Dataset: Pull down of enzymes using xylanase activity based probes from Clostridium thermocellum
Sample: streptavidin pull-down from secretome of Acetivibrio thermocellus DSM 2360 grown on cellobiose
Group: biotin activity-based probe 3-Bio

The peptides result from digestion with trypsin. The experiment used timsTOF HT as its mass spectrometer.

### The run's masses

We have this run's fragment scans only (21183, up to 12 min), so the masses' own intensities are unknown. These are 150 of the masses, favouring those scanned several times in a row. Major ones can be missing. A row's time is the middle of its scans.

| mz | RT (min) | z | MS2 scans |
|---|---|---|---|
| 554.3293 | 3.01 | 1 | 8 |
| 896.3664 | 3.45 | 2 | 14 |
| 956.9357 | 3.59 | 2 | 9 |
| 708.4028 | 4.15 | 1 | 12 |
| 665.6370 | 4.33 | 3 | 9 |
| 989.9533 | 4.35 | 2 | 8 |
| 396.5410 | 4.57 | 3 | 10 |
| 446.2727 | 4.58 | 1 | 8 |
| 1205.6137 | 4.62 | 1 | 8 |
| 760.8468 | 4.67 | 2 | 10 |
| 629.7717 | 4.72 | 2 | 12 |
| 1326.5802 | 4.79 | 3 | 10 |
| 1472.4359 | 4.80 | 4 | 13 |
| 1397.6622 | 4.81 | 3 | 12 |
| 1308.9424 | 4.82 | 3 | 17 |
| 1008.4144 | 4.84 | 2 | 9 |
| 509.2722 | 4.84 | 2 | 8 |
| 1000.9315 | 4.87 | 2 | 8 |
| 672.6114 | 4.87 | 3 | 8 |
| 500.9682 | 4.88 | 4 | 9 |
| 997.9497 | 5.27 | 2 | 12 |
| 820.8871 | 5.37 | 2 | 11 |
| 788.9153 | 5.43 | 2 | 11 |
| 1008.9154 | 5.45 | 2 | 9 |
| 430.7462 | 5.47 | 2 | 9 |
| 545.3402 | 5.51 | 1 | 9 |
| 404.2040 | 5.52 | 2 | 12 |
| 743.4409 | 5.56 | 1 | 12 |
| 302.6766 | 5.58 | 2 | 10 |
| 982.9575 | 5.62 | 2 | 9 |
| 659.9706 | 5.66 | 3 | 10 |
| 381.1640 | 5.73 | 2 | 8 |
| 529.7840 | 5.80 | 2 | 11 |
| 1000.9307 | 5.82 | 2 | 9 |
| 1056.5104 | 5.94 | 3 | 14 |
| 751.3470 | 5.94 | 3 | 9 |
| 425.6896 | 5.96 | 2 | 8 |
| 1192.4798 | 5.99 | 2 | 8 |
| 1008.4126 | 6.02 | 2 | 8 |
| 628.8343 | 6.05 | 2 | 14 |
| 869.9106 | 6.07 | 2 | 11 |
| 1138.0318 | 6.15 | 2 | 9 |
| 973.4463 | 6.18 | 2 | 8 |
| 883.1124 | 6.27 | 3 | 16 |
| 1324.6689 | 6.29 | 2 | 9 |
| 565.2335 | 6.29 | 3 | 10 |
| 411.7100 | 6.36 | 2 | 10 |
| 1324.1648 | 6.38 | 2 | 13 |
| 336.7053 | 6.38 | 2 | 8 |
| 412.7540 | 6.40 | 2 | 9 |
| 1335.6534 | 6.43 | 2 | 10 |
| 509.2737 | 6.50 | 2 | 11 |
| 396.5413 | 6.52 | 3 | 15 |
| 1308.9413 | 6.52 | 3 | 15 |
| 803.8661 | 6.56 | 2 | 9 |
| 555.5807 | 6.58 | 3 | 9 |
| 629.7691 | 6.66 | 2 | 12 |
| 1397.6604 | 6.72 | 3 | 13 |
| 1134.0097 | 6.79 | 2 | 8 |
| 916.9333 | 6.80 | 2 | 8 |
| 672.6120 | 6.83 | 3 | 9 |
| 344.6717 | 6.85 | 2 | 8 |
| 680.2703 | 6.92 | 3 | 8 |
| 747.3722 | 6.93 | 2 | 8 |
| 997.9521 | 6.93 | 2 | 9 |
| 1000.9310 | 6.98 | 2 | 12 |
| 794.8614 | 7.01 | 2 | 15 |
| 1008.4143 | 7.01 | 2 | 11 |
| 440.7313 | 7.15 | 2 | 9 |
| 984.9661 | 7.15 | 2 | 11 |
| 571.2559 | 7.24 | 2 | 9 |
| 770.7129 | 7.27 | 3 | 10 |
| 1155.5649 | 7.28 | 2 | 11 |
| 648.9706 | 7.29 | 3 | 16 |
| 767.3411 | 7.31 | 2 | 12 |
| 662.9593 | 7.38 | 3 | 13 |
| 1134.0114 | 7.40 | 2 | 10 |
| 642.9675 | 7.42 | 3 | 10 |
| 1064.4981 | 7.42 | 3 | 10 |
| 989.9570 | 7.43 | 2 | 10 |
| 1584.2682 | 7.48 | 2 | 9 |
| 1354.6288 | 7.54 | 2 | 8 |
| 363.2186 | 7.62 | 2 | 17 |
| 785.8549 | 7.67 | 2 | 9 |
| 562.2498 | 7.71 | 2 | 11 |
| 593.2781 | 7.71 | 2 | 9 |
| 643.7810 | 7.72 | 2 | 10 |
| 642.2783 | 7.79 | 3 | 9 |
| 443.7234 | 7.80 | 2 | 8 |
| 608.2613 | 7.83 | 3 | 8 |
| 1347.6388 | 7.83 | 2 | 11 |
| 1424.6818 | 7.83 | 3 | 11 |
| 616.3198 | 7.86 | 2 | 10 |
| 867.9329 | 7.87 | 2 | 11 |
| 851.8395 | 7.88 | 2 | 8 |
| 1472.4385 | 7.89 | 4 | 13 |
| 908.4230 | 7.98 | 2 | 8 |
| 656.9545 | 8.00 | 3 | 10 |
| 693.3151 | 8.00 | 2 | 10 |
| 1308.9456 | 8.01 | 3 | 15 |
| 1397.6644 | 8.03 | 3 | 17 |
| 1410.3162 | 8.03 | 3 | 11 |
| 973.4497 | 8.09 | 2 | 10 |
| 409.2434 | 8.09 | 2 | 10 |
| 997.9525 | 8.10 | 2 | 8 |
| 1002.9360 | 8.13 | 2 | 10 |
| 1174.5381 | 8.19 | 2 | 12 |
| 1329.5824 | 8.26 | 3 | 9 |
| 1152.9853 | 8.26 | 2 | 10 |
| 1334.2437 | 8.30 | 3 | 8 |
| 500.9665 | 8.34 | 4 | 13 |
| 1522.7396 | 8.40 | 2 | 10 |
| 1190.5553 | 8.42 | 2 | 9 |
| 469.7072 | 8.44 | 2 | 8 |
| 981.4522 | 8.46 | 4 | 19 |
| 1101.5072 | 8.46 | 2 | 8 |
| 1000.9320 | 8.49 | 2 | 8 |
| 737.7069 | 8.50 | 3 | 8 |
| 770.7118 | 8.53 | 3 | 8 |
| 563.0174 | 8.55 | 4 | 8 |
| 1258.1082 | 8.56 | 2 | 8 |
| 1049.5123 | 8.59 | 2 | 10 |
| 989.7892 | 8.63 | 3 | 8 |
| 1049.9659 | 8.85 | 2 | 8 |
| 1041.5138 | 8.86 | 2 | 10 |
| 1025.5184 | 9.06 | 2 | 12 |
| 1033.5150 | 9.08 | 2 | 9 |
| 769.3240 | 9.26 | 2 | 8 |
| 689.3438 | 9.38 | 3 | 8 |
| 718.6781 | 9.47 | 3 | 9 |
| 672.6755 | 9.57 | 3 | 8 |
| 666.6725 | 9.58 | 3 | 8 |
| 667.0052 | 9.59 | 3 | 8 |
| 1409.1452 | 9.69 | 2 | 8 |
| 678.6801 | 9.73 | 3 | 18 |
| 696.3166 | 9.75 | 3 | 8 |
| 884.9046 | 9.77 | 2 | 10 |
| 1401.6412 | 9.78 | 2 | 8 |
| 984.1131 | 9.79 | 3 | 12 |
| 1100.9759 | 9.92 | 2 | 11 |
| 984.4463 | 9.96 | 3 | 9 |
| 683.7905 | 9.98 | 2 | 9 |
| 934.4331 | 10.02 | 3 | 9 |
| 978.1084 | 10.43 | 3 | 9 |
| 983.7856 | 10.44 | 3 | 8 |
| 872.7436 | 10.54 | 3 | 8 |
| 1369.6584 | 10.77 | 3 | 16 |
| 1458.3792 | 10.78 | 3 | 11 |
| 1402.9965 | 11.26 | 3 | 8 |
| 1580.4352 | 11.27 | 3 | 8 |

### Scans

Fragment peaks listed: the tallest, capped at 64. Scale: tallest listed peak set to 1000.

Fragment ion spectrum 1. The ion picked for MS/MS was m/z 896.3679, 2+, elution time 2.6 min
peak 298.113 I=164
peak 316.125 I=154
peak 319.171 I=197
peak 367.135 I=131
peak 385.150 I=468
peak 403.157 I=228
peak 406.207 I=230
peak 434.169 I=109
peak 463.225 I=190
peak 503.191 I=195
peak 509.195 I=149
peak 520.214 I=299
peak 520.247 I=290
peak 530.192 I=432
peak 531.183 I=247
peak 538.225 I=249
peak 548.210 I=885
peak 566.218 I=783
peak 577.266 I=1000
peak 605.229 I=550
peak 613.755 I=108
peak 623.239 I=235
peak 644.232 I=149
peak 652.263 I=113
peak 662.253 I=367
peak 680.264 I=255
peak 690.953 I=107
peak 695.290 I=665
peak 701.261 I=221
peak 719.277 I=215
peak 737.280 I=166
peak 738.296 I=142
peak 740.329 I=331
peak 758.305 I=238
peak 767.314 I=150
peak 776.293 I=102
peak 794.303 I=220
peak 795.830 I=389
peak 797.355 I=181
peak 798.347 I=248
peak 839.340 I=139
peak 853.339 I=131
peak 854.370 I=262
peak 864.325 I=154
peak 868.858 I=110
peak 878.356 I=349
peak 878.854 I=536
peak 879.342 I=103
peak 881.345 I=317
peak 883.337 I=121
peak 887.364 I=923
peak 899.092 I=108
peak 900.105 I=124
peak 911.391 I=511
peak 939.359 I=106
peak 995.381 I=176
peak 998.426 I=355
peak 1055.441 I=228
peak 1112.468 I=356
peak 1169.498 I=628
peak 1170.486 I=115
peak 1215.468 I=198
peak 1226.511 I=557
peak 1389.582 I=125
Top hit: GGSGGSYGGGGSGGGYGGGSGSR
Probability correct: 99%
Could also be: none found
Source protein: Keratin, type I cytoskeletal 9 (KRT9, P35527, Homo sapiens) (or a close relative), a common contaminant
Peak labels:
peak 298.113 I=164 = b5-H2O
peak 316.125 I=154 = b5
peak 319.171 I=197 = y3
peak 367.135 I=131 = unknown
peak 385.150 I=468 = b6-H2O
peak 403.157 I=228 = b6
peak 406.207 I=230 = y4
peak 434.169 I=109 = unknown
peak 463.225 I=190 = y5
peak 503.191 I=195 = unknown
peak 509.195 I=149 = unknown
peak 520.214 I=299 = unknown
peak 520.247 I=290 = y6
peak 530.192 I=432 = unknown
peak 531.183 I=247 = unknown
peak 538.225 I=249 = a7
peak 548.210 I=885 = b7-H2O
peak 566.218 I=783 = b7
peak 577.266 I=1000 = y7
peak 605.229 I=550 = b8-H2O
peak 613.755 I=108 = y16^2
peak 623.239 I=235 = b8
peak 644.232 I=149 = unknown
peak 652.263 I=113 = a9
peak 662.253 I=367 = b9-H2O
peak 680.264 I=255 = b9
peak 690.953 I=107 = unknown
peak 695.290 I=665 = y17^2
peak 701.261 I=221 = unknown
peak 719.277 I=215 = b10-H2O
peak 737.280 I=166 = b10
peak 738.296 I=142 = unknown
peak 740.329 I=331 = y8
peak 758.305 I=238 = y19-H2O^2
peak 767.314 I=150 = y19^2
peak 776.293 I=102 = b11-H2O
peak 794.303 I=220 = b11
peak 795.830 I=389 = y20^2
peak 797.355 I=181 = y9
peak 798.347 I=248 = unknown
peak 839.340 I=139 = y21^2
peak 853.339 I=131 = a12
peak 854.370 I=262 = y10
peak 864.325 I=154 = unknown
peak 868.858 I=110 = unknown
peak 878.356 I=349 = unknown
peak 878.854 I=536 = unknown
peak 879.342 I=103 = unknown
peak 881.345 I=317 = b12
peak 883.337 I=121 = unknown
peak 887.364 I=923 = prec-H2O^2
peak 899.092 I=108 = unknown
peak 900.105 I=124 = unknown
peak 911.391 I=511 = y11
peak 939.359 I=106 = unknown
peak 995.381 I=176 = b14
peak 998.426 I=355 = y12
peak 1055.441 I=228 = y13
peak 1112.468 I=356 = y14
peak 1169.498 I=628 = y15
peak 1170.486 I=115 = unknown
peak 1215.468 I=198 = b16
peak 1226.511 I=557 = y16
peak 1389.582 I=125 = y17

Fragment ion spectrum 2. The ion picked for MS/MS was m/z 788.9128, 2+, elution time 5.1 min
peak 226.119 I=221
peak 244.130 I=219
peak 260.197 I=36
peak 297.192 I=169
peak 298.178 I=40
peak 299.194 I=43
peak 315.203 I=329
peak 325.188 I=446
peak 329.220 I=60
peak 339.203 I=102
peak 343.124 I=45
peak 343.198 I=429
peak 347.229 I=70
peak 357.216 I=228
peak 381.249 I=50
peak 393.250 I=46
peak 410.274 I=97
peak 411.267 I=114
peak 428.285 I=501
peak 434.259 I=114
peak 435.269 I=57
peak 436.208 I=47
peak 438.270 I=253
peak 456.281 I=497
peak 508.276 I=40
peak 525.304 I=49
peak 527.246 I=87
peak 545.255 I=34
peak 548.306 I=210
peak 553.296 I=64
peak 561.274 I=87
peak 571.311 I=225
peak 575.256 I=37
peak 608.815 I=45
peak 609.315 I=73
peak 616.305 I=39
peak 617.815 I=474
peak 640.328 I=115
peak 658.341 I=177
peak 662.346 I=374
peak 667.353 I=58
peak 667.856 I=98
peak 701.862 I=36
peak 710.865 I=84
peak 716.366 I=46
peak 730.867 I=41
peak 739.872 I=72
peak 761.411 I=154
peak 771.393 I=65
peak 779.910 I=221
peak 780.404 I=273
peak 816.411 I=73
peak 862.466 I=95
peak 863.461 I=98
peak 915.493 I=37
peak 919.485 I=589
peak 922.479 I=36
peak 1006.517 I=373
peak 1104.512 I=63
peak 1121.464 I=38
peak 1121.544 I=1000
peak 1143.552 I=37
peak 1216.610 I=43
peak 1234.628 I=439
Top hit: VGSVLN[Deamidated]SGTVNNSSIK
Probability correct: 99%
Could also be: none found
Source protein: Beta-xylanase (Cthe_0912, A3DDW7)
Peak labels:
peak 226.119 I=221 = b3-H2O
peak 244.130 I=219 = b3
peak 260.197 I=36 = y2
peak 297.192 I=169 = unknown
peak 298.178 I=40 = unknown
peak 299.194 I=43 = unknown
peak 315.203 I=329 = a4
peak 325.188 I=446 = b4-H2O
peak 329.220 I=60 = y3-H2O
peak 339.203 I=102 = unknown
peak 343.124 I=45 = unknown
peak 343.198 I=429 = b4
peak 347.229 I=70 = y3
peak 357.216 I=228 = internal-GSVL
peak 381.249 I=50 = unknown
peak 393.250 I=46 = unknown
peak 410.274 I=97 = unknown
peak 411.267 I=114 = unknown
peak 428.285 I=501 = a5
peak 434.259 I=114 = y4
peak 435.269 I=57 = unknown
peak 436.208 I=47 = unknown
peak 438.270 I=253 = b5-H2O
peak 456.281 I=497 = b5
peak 508.276 I=40 = unknown
peak 525.304 I=49 = unknown
peak 527.246 I=87 = unknown
peak 545.255 I=34 = unknown
peak 548.306 I=210 = y5
peak 553.296 I=64 = b6-H2O
peak 561.274 I=87 = y11^2
peak 571.311 I=225 = b6
peak 575.256 I=37 = unknown
peak 608.815 I=45 = y12-H2O^2
peak 609.315 I=73 = unknown
peak 616.305 I=39 = unknown
peak 617.815 I=474 = y12^2
peak 640.328 I=115 = b7-H2O
peak 658.341 I=177 = b7
peak 662.346 I=374 = y6
peak 667.353 I=58 = y13^2
peak 667.856 I=98 = unknown
peak 701.862 I=36 = y14-H2O^2
peak 710.865 I=84 = y14^2
peak 716.366 I=46 = unknown
peak 730.867 I=41 = y15-NH3^2
peak 739.872 I=72 = unknown
peak 761.411 I=154 = y7
peak 771.393 I=65 = unknown
peak 779.910 I=221 = prec-H2O^2
peak 780.404 I=273 = prec-NH3^2
peak 816.411 I=73 = b9
peak 862.466 I=95 = y8
peak 863.461 I=98 = unknown
peak 915.493 I=37 = unknown
peak 919.485 I=589 = y9
peak 922.479 I=36 = unknown
peak 1006.517 I=373 = y10
peak 1104.512 I=63 = y11-NH3
peak 1121.464 I=38 = unknown
peak 1121.544 I=1000 = y11
peak 1143.552 I=37 = b12
peak 1216.610 I=43 = y12-H2O
peak 1234.628 I=439 = y12

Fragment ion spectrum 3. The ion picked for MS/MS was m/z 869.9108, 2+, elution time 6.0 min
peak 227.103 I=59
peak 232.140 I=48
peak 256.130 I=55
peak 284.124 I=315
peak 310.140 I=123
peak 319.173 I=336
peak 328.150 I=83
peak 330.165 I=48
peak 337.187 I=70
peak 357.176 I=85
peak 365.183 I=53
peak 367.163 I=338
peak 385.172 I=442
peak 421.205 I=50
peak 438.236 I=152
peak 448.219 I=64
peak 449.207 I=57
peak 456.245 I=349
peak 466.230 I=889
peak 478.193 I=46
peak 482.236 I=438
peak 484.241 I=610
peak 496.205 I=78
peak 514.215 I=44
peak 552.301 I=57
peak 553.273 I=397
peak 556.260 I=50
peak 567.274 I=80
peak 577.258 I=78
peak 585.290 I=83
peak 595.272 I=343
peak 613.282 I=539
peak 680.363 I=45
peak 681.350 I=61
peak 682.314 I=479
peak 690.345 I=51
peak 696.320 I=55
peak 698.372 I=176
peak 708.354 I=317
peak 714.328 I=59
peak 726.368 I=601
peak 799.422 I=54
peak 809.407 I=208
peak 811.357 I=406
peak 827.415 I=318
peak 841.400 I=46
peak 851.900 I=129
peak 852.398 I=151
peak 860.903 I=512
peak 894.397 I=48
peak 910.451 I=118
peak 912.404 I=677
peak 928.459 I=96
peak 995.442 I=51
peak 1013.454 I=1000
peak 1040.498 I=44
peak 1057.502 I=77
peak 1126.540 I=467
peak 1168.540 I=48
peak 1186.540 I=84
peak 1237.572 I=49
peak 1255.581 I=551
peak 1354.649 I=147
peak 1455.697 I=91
Top hit: GPETVELTTEEAYSGR
Probability correct: 99%
Could also be: none found
Source protein: Beta-xylanase (Cthe_1838, A3DGI0)
Peak labels:
peak 227.103 I=59 = internal-PE
peak 232.140 I=48 = y2
peak 256.130 I=55 = a3
peak 284.124 I=315 = b3
peak 310.140 I=123 = internal-PET-H2O
peak 319.173 I=336 = y3
peak 328.150 I=83 = internal-PET
peak 330.165 I=48 = internal-ETV
peak 337.187 I=70 = unknown
peak 357.176 I=85 = a4
peak 365.183 I=53 = unknown
peak 367.163 I=338 = b4-H2O
peak 385.172 I=442 = b4
peak 421.205 I=50 = unknown
peak 438.236 I=152 = unknown
peak 448.219 I=64 = unknown
peak 449.207 I=57 = unknown
peak 456.245 I=349 = a5
peak 466.230 I=889 = b5-H2O
peak 478.193 I=46 = unknown
peak 482.236 I=438 = y4
peak 484.241 I=610 = b5
peak 496.205 I=78 = unknown
peak 514.215 I=44 = unknown
peak 552.301 I=57 = unknown
peak 553.273 I=397 = y5
peak 556.260 I=50 = internal-PETVE
peak 567.274 I=80 = unknown
peak 577.258 I=78 = unknown
peak 585.290 I=83 = a6
peak 595.272 I=343 = b6-H2O
peak 613.282 I=539 = b6
peak 680.363 I=45 = unknown
peak 681.350 I=61 = unknown
peak 682.314 I=479 = y6
peak 690.345 I=51 = unknown
peak 696.320 I=55 = unknown
peak 698.372 I=176 = a7
peak 708.354 I=317 = b7-H2O
peak 714.328 I=59 = unknown
peak 726.368 I=601 = b7
peak 799.422 I=54 = a8
peak 809.407 I=208 = b8-H2O
peak 811.357 I=406 = y7
peak 827.415 I=318 = b8
peak 841.400 I=46 = y15^2
peak 851.900 I=129 = unknown
peak 852.398 I=151 = unknown
peak 860.903 I=512 = prec-H2O^2
peak 894.397 I=48 = y8-H2O
peak 910.451 I=118 = b9-H2O
peak 912.404 I=677 = y8
peak 928.459 I=96 = b9
peak 995.442 I=51 = y9-H2O
peak 1013.454 I=1000 = y9
peak 1040.498 I=44 = unknown
peak 1057.502 I=77 = b10
peak 1126.540 I=467 = y10
peak 1168.540 I=48 = b11-H2O
peak 1186.540 I=84 = b11
peak 1237.572 I=49 = y11-H2O
peak 1255.581 I=551 = y11
peak 1354.649 I=147 = y12
peak 1455.697 I=91 = y13

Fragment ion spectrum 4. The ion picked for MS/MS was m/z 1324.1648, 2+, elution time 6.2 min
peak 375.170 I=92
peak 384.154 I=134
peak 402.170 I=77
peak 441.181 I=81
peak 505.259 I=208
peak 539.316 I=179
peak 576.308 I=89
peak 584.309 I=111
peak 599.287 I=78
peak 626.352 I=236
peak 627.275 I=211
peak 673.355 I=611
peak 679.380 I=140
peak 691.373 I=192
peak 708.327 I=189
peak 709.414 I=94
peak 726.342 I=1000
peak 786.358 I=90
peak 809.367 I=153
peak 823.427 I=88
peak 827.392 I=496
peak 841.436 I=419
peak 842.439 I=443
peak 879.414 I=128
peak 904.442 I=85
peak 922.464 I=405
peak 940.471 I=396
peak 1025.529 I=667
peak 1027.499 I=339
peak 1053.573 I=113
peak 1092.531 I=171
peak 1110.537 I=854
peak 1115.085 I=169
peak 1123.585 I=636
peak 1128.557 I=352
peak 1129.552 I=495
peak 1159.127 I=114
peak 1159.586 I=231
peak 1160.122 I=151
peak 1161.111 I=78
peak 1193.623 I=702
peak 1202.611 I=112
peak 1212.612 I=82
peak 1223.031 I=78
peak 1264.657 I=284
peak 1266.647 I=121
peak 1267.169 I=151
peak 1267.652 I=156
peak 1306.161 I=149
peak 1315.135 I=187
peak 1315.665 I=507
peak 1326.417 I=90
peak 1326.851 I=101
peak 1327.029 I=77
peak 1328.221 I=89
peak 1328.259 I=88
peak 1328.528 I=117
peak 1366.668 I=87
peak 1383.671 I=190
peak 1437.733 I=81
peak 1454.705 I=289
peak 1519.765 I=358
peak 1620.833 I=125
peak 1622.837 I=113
Top hit: DGASAPQVTLSTPSAAPAPSPAPAQETK
Probability correct: 99%
Could also be: none found
Source protein: Biotin/lipoyl attachment domain-containing protein (Cthe_0700, A3DDA6)
Peak labels:
peak 375.170 I=92 = unknown
peak 384.154 I=134 = b5-H2O
peak 402.170 I=77 = unknown
peak 441.181 I=81 = unknown
peak 505.259 I=208 = y4
peak 539.316 I=179 = internal-PQVTL
peak 576.308 I=89 = y5
peak 584.309 I=111 = unknown
peak 599.287 I=78 = unknown
peak 626.352 I=236 = internal-PQVTLS
peak 627.275 I=211 = b7
peak 673.355 I=611 = y6
peak 679.380 I=140 = unknown
peak 691.373 I=192 = unknown
peak 708.327 I=189 = b8-H2O
peak 709.414 I=94 = unknown
peak 726.342 I=1000 = b8
peak 786.358 I=90 = unknown
peak 809.367 I=153 = b9-H2O
peak 823.427 I=88 = y8-H2O
peak 827.392 I=496 = b9
peak 841.436 I=419 = y8
peak 842.439 I=443 = y8+i
peak 879.414 I=128 = unknown
peak 904.442 I=85 = unknown
peak 922.464 I=405 = b10-H2O
peak 940.471 I=396 = b10
peak 1025.529 I=667 = y10
peak 1027.499 I=339 = b11
peak 1053.573 I=113 = unknown
peak 1092.531 I=171 = unknown
peak 1110.537 I=854 = b12-H2O
peak 1115.085 I=169 = y23-NH3^2
peak 1123.585 I=636 = y23^2
peak 1128.557 I=352 = b12
peak 1129.552 I=495 = b12+i
peak 1159.127 I=114 = y24^2
peak 1159.586 I=231 = unknown
peak 1160.122 I=151 = unknown
peak 1161.111 I=78 = unknown
peak 1193.623 I=702 = y12
peak 1202.611 I=112 = y25^2
peak 1212.612 I=82 = unknown
peak 1223.031 I=78 = unknown
peak 1264.657 I=284 = y13
peak 1266.647 I=121 = y27^2
peak 1267.169 I=151 = unknown
peak 1267.652 I=156 = unknown
peak 1306.161 I=149 = unknown
peak 1315.135 I=187 = prec-H2O^2
peak 1315.665 I=507 = prec-NH3^2
peak 1326.417 I=90 = unknown
peak 1326.851 I=101 = unknown
peak 1327.029 I=77 = unknown
peak 1328.221 I=89 = unknown
peak 1328.259 I=88 = unknown
peak 1328.528 I=117 = unknown
peak 1366.668 I=87 = b15-NH3
peak 1383.671 I=190 = b15
peak 1437.733 I=81 = unknown
peak 1454.705 I=289 = b16
peak 1519.765 I=358 = y16
peak 1620.833 I=125 = y17
peak 1622.837 I=113 = unknown

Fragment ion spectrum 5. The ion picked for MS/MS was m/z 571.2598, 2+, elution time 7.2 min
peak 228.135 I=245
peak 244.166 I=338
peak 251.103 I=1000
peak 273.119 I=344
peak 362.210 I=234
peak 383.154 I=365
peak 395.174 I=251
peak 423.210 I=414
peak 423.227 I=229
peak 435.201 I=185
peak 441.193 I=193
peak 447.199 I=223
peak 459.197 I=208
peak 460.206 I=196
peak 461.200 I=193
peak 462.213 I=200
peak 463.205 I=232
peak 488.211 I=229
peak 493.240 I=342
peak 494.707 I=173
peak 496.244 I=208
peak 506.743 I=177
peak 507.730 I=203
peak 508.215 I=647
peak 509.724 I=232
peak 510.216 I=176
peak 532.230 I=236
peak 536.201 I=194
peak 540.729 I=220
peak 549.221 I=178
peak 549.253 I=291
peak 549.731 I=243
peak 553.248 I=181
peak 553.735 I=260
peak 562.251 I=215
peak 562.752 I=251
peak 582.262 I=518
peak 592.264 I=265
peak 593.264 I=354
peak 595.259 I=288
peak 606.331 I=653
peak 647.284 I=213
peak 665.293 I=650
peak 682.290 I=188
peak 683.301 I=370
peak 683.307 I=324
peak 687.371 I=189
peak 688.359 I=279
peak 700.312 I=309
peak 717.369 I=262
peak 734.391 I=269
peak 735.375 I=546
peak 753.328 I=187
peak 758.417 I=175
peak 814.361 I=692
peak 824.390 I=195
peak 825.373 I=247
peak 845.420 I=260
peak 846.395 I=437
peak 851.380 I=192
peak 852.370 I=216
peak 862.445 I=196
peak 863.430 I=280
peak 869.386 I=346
Top hit: DYQELMNTK
Probability correct: 98%
Could also be: none found
Source protein: Keratin, type II cytoskeletal 1 (KRT1, P04264, Homo sapiens) (or a close relative), a common contaminant
Peak labels:
peak 228.135 I=245 = unknown
peak 244.166 I=338 = unknown
peak 251.103 I=1000 = a2
peak 273.119 I=344 = unknown
peak 362.210 I=234 = y3
peak 383.154 I=365 = unknown
peak 395.174 I=251 = unknown
peak 423.210 I=414 = y7-H2O^2
peak 423.227 I=229 = unknown
peak 435.201 I=185 = unknown
peak 441.193 I=193 = unknown
peak 447.199 I=223 = unknown
peak 459.197 I=208 = unknown
peak 460.206 I=196 = unknown
peak 461.200 I=193 = unknown
peak 462.213 I=200 = unknown
peak 463.205 I=232 = unknown
peak 488.211 I=229 = unknown
peak 493.240 I=342 = y4
peak 494.707 I=173 = unknown
peak 496.244 I=208 = unknown
peak 506.743 I=177 = unknown
peak 507.730 I=203 = unknown
peak 508.215 I=647 = unknown
peak 509.724 I=232 = unknown
peak 510.216 I=176 = unknown
peak 532.230 I=236 = unknown
peak 536.201 I=194 = b4
peak 540.729 I=220 = unknown
peak 549.221 I=178 = unknown
peak 549.253 I=291 = unknown
peak 549.731 I=243 = unknown
peak 553.248 I=181 = unknown
peak 553.735 I=260 = unknown
peak 562.251 I=215 = unknown
peak 562.752 I=251 = prec-NH3^2
peak 582.262 I=518 = unknown
peak 592.264 I=265 = unknown
peak 593.264 I=354 = unknown
peak 595.259 I=288 = unknown
peak 606.331 I=653 = y5
peak 647.284 I=213 = unknown
peak 665.293 I=650 = unknown
peak 682.290 I=188 = unknown
peak 683.301 I=370 = unknown
peak 683.307 I=324 = unknown
peak 687.371 I=189 = unknown
peak 688.359 I=279 = unknown
peak 700.312 I=309 = unknown
peak 717.369 I=262 = y6-H2O
peak 734.391 I=269 = unknown
peak 735.375 I=546 = y6
peak 753.328 I=187 = unknown
peak 758.417 I=175 = unknown
peak 814.361 I=692 = unknown
peak 824.390 I=195 = unknown
peak 825.373 I=247 = unknown
peak 845.420 I=260 = y7-H2O
peak 846.395 I=437 = y7-NH3
peak 851.380 I=192 = unknown
peak 852.370 I=216 = unknown
peak 862.445 I=196 = unknown
peak 863.430 I=280 = y7
peak 869.386 I=346 = unknown

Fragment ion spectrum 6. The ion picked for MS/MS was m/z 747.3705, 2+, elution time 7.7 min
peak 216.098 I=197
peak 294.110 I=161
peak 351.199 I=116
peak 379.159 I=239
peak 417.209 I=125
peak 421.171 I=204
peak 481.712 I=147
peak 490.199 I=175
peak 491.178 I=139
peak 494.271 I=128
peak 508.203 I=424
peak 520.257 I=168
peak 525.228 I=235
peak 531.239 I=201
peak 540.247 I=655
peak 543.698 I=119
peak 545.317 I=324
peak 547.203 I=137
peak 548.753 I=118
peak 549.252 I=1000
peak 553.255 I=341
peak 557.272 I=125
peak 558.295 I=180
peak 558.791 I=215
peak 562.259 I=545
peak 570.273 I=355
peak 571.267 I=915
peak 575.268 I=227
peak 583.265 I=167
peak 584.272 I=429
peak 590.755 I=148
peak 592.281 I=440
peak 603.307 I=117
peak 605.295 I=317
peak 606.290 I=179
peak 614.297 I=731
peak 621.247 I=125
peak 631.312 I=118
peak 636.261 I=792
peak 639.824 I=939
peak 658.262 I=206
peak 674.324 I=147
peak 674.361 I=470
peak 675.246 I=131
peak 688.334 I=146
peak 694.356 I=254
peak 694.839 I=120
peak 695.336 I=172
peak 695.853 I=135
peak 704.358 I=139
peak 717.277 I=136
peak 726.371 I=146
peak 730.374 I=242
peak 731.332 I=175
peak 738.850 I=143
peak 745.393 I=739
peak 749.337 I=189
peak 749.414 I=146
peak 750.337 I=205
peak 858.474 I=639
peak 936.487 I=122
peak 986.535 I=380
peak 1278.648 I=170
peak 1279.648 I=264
Top hit: SQYEQLAEQNRK
Probability correct: 99%
Could also be: none found
Source protein: Keratin, type I cytoskeletal 10 (KRT10, P13645, Homo sapiens) (or a close relative), a common contaminant
Peak labels:
peak 216.098 I=197 = b2
peak 294.110 I=161 = unknown
peak 351.199 I=116 = unknown
peak 379.159 I=239 = b3
peak 417.209 I=125 = unknown
peak 421.171 I=204 = internal-QYE
peak 481.712 I=147 = unknown
peak 490.199 I=175 = b4-H2O
peak 491.178 I=139 = b4-NH3
peak 494.271 I=128 = unknown
peak 508.203 I=424 = b4
peak 520.257 I=168 = unknown
peak 525.228 I=235 = unknown
peak 531.239 I=201 = unknown
peak 540.247 I=655 = unknown
peak 543.698 I=119 = unknown
peak 545.317 I=324 = y4
peak 547.203 I=137 = unknown
peak 548.753 I=118 = unknown
peak 549.252 I=1000 = unknown
peak 553.255 I=341 = unknown
peak 557.272 I=125 = unknown
peak 558.295 I=180 = y9^2
peak 558.791 I=215 = y9^2+i
peak 562.259 I=545 = unknown
peak 570.273 I=355 = unknown
peak 571.267 I=915 = unknown
peak 575.268 I=227 = unknown
peak 583.265 I=167 = unknown
peak 584.272 I=429 = unknown
peak 590.755 I=148 = unknown
peak 592.281 I=440 = unknown
peak 603.307 I=117 = unknown
peak 605.295 I=317 = unknown
peak 606.290 I=179 = unknown
peak 614.297 I=731 = unknown
peak 621.247 I=125 = unknown
peak 631.312 I=118 = y10-NH3^2
peak 636.261 I=792 = b5
peak 639.824 I=939 = y10^2
peak 658.262 I=206 = unknown
peak 674.324 I=147 = b11^2
peak 674.361 I=470 = y5
peak 675.246 I=131 = unknown
peak 688.334 I=146 = unknown
peak 694.356 I=254 = unknown
peak 694.839 I=120 = y11-H2O^2
peak 695.336 I=172 = y11-NH3^2
peak 695.853 I=135 = unknown
peak 704.358 I=139 = unknown
peak 717.277 I=136 = unknown
peak 726.371 I=146 = unknown
peak 730.374 I=242 = unknown
peak 731.332 I=175 = b6-H2O
peak 738.850 I=143 = prec-NH3^2
peak 745.393 I=739 = y6
peak 749.337 I=189 = b6
peak 749.414 I=146 = unknown
peak 750.337 I=205 = unknown
peak 858.474 I=639 = y7
peak 936.487 I=122 = unknown
peak 986.535 I=380 = y8
peak 1278.648 I=170 = y10
peak 1279.648 I=264 = y10+i

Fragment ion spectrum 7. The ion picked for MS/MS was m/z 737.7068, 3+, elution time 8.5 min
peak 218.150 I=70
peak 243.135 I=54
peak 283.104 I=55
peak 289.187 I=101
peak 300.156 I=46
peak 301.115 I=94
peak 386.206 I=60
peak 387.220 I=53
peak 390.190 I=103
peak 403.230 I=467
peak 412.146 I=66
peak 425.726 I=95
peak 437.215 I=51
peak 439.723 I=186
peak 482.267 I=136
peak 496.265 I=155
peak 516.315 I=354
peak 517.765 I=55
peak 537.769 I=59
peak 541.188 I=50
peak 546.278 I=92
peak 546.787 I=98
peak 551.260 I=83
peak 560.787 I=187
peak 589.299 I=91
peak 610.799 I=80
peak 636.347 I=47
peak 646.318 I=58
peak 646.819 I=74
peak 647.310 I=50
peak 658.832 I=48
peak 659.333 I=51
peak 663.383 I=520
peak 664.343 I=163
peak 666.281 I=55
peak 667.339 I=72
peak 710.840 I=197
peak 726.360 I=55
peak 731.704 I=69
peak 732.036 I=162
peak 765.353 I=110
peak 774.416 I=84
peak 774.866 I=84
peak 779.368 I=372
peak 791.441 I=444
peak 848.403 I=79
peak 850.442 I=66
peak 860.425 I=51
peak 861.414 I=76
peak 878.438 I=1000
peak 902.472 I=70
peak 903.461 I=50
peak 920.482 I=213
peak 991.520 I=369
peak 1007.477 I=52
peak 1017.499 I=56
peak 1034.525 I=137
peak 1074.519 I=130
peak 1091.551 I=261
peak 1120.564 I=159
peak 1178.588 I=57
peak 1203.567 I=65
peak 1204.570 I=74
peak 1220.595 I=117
Top hit: LGEHNIDVLEGNEQFINAAK
Probability correct: 99%
Could also be: none found
Source protein: Trypsin (P00761, Sus scrofa), a common contaminant
Peak labels:
peak 218.150 I=70 = y2
peak 243.135 I=54 = internal-LE
peak 283.104 I=55 = internal-EGN-H2O
peak 289.187 I=101 = y3
peak 300.156 I=46 = b3
peak 301.115 I=94 = internal-EGN
peak 386.206 I=60 = y4-NH3
peak 387.220 I=53 = unknown
peak 390.190 I=103 = b7^2
peak 403.230 I=467 = y4
peak 412.146 I=66 = unknown
peak 425.726 I=95 = unknown
peak 437.215 I=51 = b4
peak 439.723 I=186 = b8^2
peak 482.267 I=136 = unknown
peak 496.265 I=155 = b9^2
peak 516.315 I=354 = y5
peak 517.765 I=55 = y9^2
peak 537.769 I=59 = y10-NH3^2
peak 541.188 I=50 = unknown
peak 546.278 I=92 = y10^2
peak 546.787 I=98 = unknown
peak 551.260 I=83 = b5
peak 560.787 I=187 = b10^2
peak 589.299 I=91 = b11^2
peak 610.799 I=80 = y11^2
peak 636.347 I=47 = a6
peak 646.318 I=58 = b12^2
peak 646.819 I=74 = b12^2+i
peak 647.310 I=50 = b6-NH3
peak 658.832 I=48 = y12-NH3^2
peak 659.333 I=51 = y12-NH3^2+i
peak 663.383 I=520 = y6
peak 664.343 I=163 = b6
peak 666.281 I=55 = unknown
peak 667.339 I=72 = y12^2
peak 710.840 I=197 = b13^2
peak 726.360 I=55 = unknown
peak 731.704 I=69 = prec-H2O^3
peak 732.036 I=162 = prec-NH3^3
peak 765.353 I=110 = unknown
peak 774.416 I=84 = y7-NH3
peak 774.866 I=84 = b14^2
peak 779.368 I=372 = b7
peak 791.441 I=444 = y7
peak 848.403 I=79 = b15^2
peak 850.442 I=66 = a8
peak 860.425 I=51 = b8-H2O
peak 861.414 I=76 = b8-NH3
peak 878.438 I=1000 = b8
peak 902.472 I=70 = y8-H2O
peak 903.461 I=50 = y8-NH3
peak 920.482 I=213 = y8
peak 991.520 I=369 = b9
peak 1007.477 I=52 = unknown
peak 1017.499 I=56 = y9-NH3
peak 1034.525 I=137 = y9
peak 1074.519 I=130 = y10-NH3
peak 1091.551 I=261 = y10
peak 1120.564 I=159 = b10
peak 1178.588 I=57 = unknown
peak 1203.567 I=65 = y11-NH3
peak 1204.570 I=74 = y11-NH3+i
peak 1220.595 I=117 = y11

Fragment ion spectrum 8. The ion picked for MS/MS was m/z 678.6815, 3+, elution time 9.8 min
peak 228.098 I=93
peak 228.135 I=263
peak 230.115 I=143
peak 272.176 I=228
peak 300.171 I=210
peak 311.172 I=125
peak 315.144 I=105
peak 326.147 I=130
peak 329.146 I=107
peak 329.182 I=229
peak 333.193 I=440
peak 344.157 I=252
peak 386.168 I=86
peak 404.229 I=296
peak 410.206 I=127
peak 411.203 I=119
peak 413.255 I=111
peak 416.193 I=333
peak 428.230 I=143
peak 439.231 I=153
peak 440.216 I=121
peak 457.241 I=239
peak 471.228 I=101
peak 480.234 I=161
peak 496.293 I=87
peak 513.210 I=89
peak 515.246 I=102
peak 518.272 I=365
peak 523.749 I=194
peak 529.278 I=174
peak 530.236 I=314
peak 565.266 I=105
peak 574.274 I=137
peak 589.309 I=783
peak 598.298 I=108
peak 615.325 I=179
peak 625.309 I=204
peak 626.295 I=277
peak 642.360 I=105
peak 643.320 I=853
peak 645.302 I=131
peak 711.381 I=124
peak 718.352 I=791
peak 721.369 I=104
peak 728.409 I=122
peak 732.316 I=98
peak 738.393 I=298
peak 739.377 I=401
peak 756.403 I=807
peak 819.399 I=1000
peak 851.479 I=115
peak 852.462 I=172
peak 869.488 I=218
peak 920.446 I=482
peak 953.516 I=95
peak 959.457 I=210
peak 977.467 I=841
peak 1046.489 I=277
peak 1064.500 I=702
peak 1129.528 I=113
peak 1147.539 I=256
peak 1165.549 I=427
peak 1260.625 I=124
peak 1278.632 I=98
Top hit: INTQWLLTSGTTEANAWK
Probability correct: 99%
Could also be: none found
Source protein: Streptavidin (P22629, Streptomyces avidinii), a common contaminant
Peak labels:
peak 228.098 I=93 = unknown
peak 228.135 I=263 = b2
peak 230.115 I=143 = internal-TQ
peak 272.176 I=228 = internal-WL-CO
peak 300.171 I=210 = internal-WL
peak 311.172 I=125 = b3-H2O
peak 315.144 I=105 = internal-QW
peak 326.147 I=130 = internal-NTQ-H2O
peak 329.146 I=107 = unknown
peak 329.182 I=229 = b3
peak 333.193 I=440 = y2
peak 344.157 I=252 = internal-NTQ
peak 386.168 I=86 = internal-EANA
peak 404.229 I=296 = y3
peak 410.206 I=127 = y7^2
peak 411.203 I=119 = unknown
peak 413.255 I=111 = internal-WLL
peak 416.193 I=333 = internal-TQW
peak 428.230 I=143 = internal-QWL
peak 439.231 I=153 = b4-H2O
peak 440.216 I=121 = b4-NH3
peak 457.241 I=239 = b4
peak 471.228 I=101 = unknown
peak 480.234 I=161 = y9-H2O^2
peak 496.293 I=87 = unknown
peak 513.210 I=89 = unknown
peak 515.246 I=102 = unknown
peak 518.272 I=365 = y4
peak 523.749 I=194 = y10-H2O^2
peak 529.278 I=174 = internal-TQWL
peak 530.236 I=314 = internal-NTQW
peak 565.266 I=105 = unknown
peak 574.274 I=137 = y11-H2O^2
peak 589.309 I=783 = y5
peak 598.298 I=108 = unknown
peak 615.325 I=179 = a5
peak 625.309 I=204 = b5-H2O
peak 626.295 I=277 = b5-NH3
peak 642.360 I=105 = unknown
peak 643.320 I=853 = b5
peak 645.302 I=131 = unknown
peak 711.381 I=124 = unknown
peak 718.352 I=791 = y6
peak 721.369 I=104 = unknown
peak 728.409 I=122 = a6
peak 732.316 I=98 = unknown
peak 738.393 I=298 = b6-H2O
peak 739.377 I=401 = b6-NH3
peak 756.403 I=807 = b6
peak 819.399 I=1000 = y7
peak 851.479 I=115 = b7-H2O
peak 852.462 I=172 = b7-NH3
peak 869.488 I=218 = b7
peak 920.446 I=482 = y8
peak 953.516 I=95 = b8-NH3
peak 959.457 I=210 = y9-H2O
peak 977.467 I=841 = y9
peak 1046.489 I=277 = y10-H2O
peak 1064.500 I=702 = y10
peak 1129.528 I=113 = unknown
peak 1147.539 I=256 = y11-H2O
peak 1165.549 I=427 = y11
peak 1260.625 I=124 = y12-H2O
peak 1278.632 I=98 = y12

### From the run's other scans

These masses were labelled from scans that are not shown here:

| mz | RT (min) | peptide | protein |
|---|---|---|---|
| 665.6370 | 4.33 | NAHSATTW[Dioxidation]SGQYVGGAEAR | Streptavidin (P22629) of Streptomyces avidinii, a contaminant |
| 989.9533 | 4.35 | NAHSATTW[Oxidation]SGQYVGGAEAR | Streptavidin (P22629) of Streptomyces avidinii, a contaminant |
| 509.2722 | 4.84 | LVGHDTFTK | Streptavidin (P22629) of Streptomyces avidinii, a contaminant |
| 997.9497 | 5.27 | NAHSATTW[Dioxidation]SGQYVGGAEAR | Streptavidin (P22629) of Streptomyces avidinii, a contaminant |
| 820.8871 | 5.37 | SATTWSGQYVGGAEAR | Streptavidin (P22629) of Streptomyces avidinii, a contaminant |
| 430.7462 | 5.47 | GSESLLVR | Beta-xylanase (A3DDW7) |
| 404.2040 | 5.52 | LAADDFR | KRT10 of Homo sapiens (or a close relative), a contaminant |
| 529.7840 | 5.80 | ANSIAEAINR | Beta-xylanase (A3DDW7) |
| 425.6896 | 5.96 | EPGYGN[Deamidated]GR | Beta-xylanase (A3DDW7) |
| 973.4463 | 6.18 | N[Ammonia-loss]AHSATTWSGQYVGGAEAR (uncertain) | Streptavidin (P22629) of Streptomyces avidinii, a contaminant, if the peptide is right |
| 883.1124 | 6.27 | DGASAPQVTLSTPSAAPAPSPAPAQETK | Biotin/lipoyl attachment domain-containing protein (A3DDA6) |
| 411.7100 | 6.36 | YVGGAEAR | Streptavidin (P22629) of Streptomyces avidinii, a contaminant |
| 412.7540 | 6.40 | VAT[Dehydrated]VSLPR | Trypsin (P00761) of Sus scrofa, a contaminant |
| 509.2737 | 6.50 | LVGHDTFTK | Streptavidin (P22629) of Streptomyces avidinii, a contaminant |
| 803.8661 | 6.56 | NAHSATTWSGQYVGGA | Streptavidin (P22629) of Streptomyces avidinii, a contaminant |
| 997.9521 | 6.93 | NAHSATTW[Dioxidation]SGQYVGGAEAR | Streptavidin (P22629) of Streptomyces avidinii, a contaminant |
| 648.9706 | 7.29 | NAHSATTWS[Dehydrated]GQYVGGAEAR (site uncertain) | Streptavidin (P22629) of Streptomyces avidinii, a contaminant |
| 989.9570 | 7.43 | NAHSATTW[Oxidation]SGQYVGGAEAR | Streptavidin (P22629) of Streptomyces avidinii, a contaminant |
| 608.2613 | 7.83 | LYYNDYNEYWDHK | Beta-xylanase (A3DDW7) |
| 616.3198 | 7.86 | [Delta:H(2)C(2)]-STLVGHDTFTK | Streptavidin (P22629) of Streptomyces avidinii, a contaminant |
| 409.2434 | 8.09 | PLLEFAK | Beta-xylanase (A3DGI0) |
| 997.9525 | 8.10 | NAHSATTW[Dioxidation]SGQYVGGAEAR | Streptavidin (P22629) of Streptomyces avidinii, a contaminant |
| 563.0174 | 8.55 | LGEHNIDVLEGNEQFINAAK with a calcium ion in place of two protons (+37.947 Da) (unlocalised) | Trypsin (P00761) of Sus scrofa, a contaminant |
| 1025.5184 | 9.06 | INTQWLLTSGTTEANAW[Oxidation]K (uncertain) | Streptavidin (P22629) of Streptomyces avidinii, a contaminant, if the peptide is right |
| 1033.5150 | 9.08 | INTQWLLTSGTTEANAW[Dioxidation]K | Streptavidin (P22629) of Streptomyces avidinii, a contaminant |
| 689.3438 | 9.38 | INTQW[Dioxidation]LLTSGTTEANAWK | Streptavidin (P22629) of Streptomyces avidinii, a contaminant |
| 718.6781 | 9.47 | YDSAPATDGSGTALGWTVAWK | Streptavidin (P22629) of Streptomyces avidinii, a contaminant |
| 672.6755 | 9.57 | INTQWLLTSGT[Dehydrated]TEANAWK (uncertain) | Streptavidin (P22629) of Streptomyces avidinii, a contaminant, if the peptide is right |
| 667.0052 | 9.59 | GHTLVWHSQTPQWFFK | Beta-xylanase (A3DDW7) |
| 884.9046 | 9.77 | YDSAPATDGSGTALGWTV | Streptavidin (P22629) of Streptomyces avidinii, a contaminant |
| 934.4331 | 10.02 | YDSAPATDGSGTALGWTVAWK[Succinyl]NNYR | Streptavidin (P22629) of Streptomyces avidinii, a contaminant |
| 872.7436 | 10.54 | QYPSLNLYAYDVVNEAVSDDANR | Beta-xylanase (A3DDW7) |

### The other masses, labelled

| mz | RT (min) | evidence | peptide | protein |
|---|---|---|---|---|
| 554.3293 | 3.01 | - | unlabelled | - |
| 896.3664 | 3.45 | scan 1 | GGSGGSYGGGGSGGGYGGGSGSR | KRT9 of Homo sapiens (or a close relative), a contaminant |
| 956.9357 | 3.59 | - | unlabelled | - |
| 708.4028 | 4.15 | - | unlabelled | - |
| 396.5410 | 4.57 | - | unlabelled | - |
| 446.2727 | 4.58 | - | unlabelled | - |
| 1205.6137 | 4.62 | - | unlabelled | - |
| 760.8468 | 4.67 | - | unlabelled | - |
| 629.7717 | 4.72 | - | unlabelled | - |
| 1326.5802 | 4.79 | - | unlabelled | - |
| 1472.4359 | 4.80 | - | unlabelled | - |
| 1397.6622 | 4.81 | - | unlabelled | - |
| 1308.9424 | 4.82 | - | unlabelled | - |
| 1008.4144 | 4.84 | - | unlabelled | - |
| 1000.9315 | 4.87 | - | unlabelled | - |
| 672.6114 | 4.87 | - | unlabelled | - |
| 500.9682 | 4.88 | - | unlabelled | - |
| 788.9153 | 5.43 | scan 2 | VGSVLN[Deamidated]SGTVNNSSIK | Beta-xylanase (A3DDW7) |
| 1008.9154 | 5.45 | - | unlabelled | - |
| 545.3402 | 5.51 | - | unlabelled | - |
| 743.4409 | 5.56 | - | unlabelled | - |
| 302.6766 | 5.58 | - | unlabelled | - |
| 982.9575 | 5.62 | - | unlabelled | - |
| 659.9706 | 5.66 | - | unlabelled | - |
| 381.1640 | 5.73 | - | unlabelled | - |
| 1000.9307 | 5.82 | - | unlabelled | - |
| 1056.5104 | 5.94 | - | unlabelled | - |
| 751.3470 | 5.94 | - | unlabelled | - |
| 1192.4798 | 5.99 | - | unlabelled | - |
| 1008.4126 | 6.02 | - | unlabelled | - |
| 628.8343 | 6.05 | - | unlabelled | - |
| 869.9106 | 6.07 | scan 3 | GPETVELTTEEAYSGR | Beta-xylanase (A3DGI0) |
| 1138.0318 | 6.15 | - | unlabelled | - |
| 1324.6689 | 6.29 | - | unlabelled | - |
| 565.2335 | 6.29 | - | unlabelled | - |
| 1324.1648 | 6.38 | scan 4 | DGASAPQVTLSTPSAAPAPSPAPAQETK | Biotin/lipoyl attachment domain-containing protein (A3DDA6) |
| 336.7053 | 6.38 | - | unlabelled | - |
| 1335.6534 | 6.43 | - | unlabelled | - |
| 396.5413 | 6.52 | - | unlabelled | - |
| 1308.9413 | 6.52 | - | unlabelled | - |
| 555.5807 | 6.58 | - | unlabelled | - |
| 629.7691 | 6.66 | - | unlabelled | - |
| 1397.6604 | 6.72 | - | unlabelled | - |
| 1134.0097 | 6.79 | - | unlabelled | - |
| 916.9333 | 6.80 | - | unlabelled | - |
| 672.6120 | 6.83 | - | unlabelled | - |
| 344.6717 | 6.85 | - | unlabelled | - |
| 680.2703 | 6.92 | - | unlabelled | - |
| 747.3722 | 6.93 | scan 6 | SQYEQLAEQNRK | KRT10 of Homo sapiens (or a close relative), a contaminant |
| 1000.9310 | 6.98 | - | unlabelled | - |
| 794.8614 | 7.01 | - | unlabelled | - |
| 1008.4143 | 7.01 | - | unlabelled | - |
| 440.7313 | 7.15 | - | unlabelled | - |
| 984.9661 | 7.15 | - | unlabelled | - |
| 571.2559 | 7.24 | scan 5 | DYQELMNTK | KRT1 of Homo sapiens (or a close relative), a contaminant |
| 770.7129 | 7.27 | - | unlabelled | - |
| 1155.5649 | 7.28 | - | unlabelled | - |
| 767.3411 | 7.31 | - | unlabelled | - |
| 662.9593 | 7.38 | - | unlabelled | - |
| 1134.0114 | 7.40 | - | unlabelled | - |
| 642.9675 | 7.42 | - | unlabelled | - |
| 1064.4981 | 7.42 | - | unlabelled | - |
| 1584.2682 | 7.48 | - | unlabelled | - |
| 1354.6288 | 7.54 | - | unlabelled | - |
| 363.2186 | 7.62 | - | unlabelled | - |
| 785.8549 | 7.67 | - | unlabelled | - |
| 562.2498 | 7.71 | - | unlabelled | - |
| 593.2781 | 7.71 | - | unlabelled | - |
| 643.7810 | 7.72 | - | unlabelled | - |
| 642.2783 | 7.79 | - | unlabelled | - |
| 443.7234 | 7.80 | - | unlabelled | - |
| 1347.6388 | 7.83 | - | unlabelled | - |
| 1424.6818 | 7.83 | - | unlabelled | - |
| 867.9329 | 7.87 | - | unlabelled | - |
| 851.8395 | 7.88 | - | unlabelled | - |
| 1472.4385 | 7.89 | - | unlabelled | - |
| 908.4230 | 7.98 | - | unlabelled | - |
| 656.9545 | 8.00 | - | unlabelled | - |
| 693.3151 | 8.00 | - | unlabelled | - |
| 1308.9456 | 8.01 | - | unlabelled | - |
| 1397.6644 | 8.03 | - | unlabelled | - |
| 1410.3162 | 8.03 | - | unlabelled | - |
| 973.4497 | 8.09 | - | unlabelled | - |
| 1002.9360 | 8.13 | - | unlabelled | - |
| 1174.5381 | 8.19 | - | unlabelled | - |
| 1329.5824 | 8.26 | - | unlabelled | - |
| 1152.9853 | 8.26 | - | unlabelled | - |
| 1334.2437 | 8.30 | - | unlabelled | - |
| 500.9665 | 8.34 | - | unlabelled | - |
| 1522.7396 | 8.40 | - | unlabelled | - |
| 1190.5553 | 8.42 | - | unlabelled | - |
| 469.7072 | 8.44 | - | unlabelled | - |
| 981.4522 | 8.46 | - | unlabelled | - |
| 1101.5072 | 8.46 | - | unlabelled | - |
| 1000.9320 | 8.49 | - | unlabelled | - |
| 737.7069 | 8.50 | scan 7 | LGEHNIDVLEGNEQFINAAK | Trypsin (P00761) of Sus scrofa, a contaminant |
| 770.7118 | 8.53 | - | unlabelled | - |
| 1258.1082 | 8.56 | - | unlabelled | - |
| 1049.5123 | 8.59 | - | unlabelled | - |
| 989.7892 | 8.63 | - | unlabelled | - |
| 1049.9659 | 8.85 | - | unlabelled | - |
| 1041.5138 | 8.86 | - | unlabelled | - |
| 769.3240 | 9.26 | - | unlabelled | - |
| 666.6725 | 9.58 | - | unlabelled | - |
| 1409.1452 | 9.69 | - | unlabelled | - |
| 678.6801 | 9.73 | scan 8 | INTQWLLTSGTTEANAWK | Streptavidin (P22629) of Streptomyces avidinii, a contaminant |
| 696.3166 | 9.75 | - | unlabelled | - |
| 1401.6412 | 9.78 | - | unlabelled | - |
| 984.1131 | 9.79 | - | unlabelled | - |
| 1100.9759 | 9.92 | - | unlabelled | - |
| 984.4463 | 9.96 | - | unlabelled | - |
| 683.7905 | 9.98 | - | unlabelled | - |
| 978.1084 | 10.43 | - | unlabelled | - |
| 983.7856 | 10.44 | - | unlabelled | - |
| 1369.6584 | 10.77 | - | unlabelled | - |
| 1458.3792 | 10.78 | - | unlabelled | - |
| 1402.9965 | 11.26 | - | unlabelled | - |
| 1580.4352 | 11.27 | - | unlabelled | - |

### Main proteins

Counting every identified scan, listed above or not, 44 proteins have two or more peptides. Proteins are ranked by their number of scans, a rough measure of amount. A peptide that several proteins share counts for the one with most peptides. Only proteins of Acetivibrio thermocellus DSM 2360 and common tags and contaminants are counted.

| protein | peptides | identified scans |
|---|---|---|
| Streptavidin (P22629, Streptomyces avidinii), a common contaminant | 67 | 1029 |
| Beta-xylanase (Cthe_0912, A3DDW7) | 71 | 386 |
| Beta-xylanase (Cthe_1838, A3DGI0) | 55 | 354 |
| Endo-1,4-beta-xylanase Z (xynZ, P10478) | 59 | 254 |
| Trypsin (P00761, Sus scrofa), a common contaminant | 29 | 211 |
| Keratin, type II cytoskeletal 1 (KRT1, P04264, Homo sapiens), a common contaminant | 50 | 190 |
| Keratin, type I cytoskeletal 10 (KRT10, P13645, Homo sapiens), a common contaminant | 35 | 178 |
| Keratin, type I cytoskeletal 9 (KRT9, P35527, Homo sapiens), a common contaminant | 37 | 139 |
| Keratin, type II cytoskeletal 2 epidermal (KRT2, P35908, Homo sapiens), a common contaminant | 38 | 134 |
| Biotin/lipoyl attachment domain-containing protein (Cthe_0700, A3DDA6) | 16 | 73 |
| Extracellular solute-binding protein family 1 (Cthe_1020, A3DE73) | 24 | 60 |
| Periplasmic binding protein/LacI transcriptional regulator (Cthe_0393, A3DCF2) | 14 | 58 |
| Aldehyde-alcohol dehydrogenase (Cthe_0423, A3DCI2) | 18 | 27 |
| Ig domain protein (Cthe_2348, A3DHX1) | 14 | 21 |
| Keratin, type II cytoskeletal 5 (KRT5, P13647, Homo sapiens), a common contaminant | 14 | 18 |
| Alcohol dehydrogenase GroES domain protein (Cthe_0388, A3DCE7) | 8 | 14 |
| Beta-xylanase (Cthe_2590, A3DIL1) | 11 | 12 |
| Lipoprotein (Cthe_1555, A3DFQ2) | 9 | 12 |
| Keratin, type I cytoskeletal 14 (KRT14, P02533, Homo sapiens), a common contaminant | 8 | 11 |
| Phosphoenolpyruvate carboxykinase [GTP] (pckG, A3DJE3) | 9 | 10 |
| Iron-containing alcohol dehydrogenase (Cthe_0394, A3DCF3) | 8 | 10 |
| Carbohydrate-binding CenC domain protein (Cthe_2805, A3DJ75) | 9 | 9 |
| Fructose-bisphosphate aldolase (Cthe_0349, A3DCA8) | 7 | 9 |
| Alkyl hydroperoxide reductase C (Cthe_1965, A3DGV4) | 5 | 8 |
| Filaggrin-2 (FLG2, Q5D862, Homo sapiens), a common contaminant | 4 | 6 |
| Glyceraldehyde-3-phosphate dehydrogenase (Cthe_0137, A3DBP9) | 4 | 6 |
| Copper amine oxidase-like domain-containing protein (Cthe_1912, A3DGQ2) | 4 | 5 |
| Flotillin-like protein FloA (floA, A3DDR3) | 3 | 5 |
| Dockerin type 1 (Cthe_2038, A3DH18) | 2 | 5 |
| Hornerin (HRNR, Q86YZ3, Homo sapiens), a common contaminant | 4 | 4 |
| Elongation factor Tu (tuf, A3DJ00) | 3 | 4 |
| Methyl-accepting chemotaxis sensory transducer (Cthe_1498, A3DFJ7) | 2 | 4 |
| Hydrogenase, Fe-only (Cthe_0430, A3DCI9) | 3 | 3 |
| Pyrophosphate--fructose 6-phosphate 1-phosphotransferase (pfp, A3DCA6) | 3 | 3 |
| Phosphoglycerate kinase (pgk, A3DBQ0) | 3 | 3 |
| Aminoglycoside phosphotransferase (Cthe_0424, A3DCI3) | 3 | 3 |
| Endoglucanase A (celA, A3DC29) | 2 | 3 |
| Desmoglein-1 (DSG1, Q02413, Homo sapiens), a common contaminant | 2 | 3 |
| NADH dehydrogenase (Quinone) (Cthe_0429, A3DCI8) | 2 | 3 |
| Enolase (eno, A3DBQ5) | 2 | 2 |
| Triosephosphate isomerase (tpiA, A3DBQ1) | 2 | 2 |
| Protein translocase subunit SecD (secD, A3DDV9) | 2 | 2 |
| Uncharacterized protein (Cthe_2806, A3DJ76) | 2 | 2 |
| DUF1858 domain-containing protein (Cthe_3092, A3DK08) | 2 | 2 |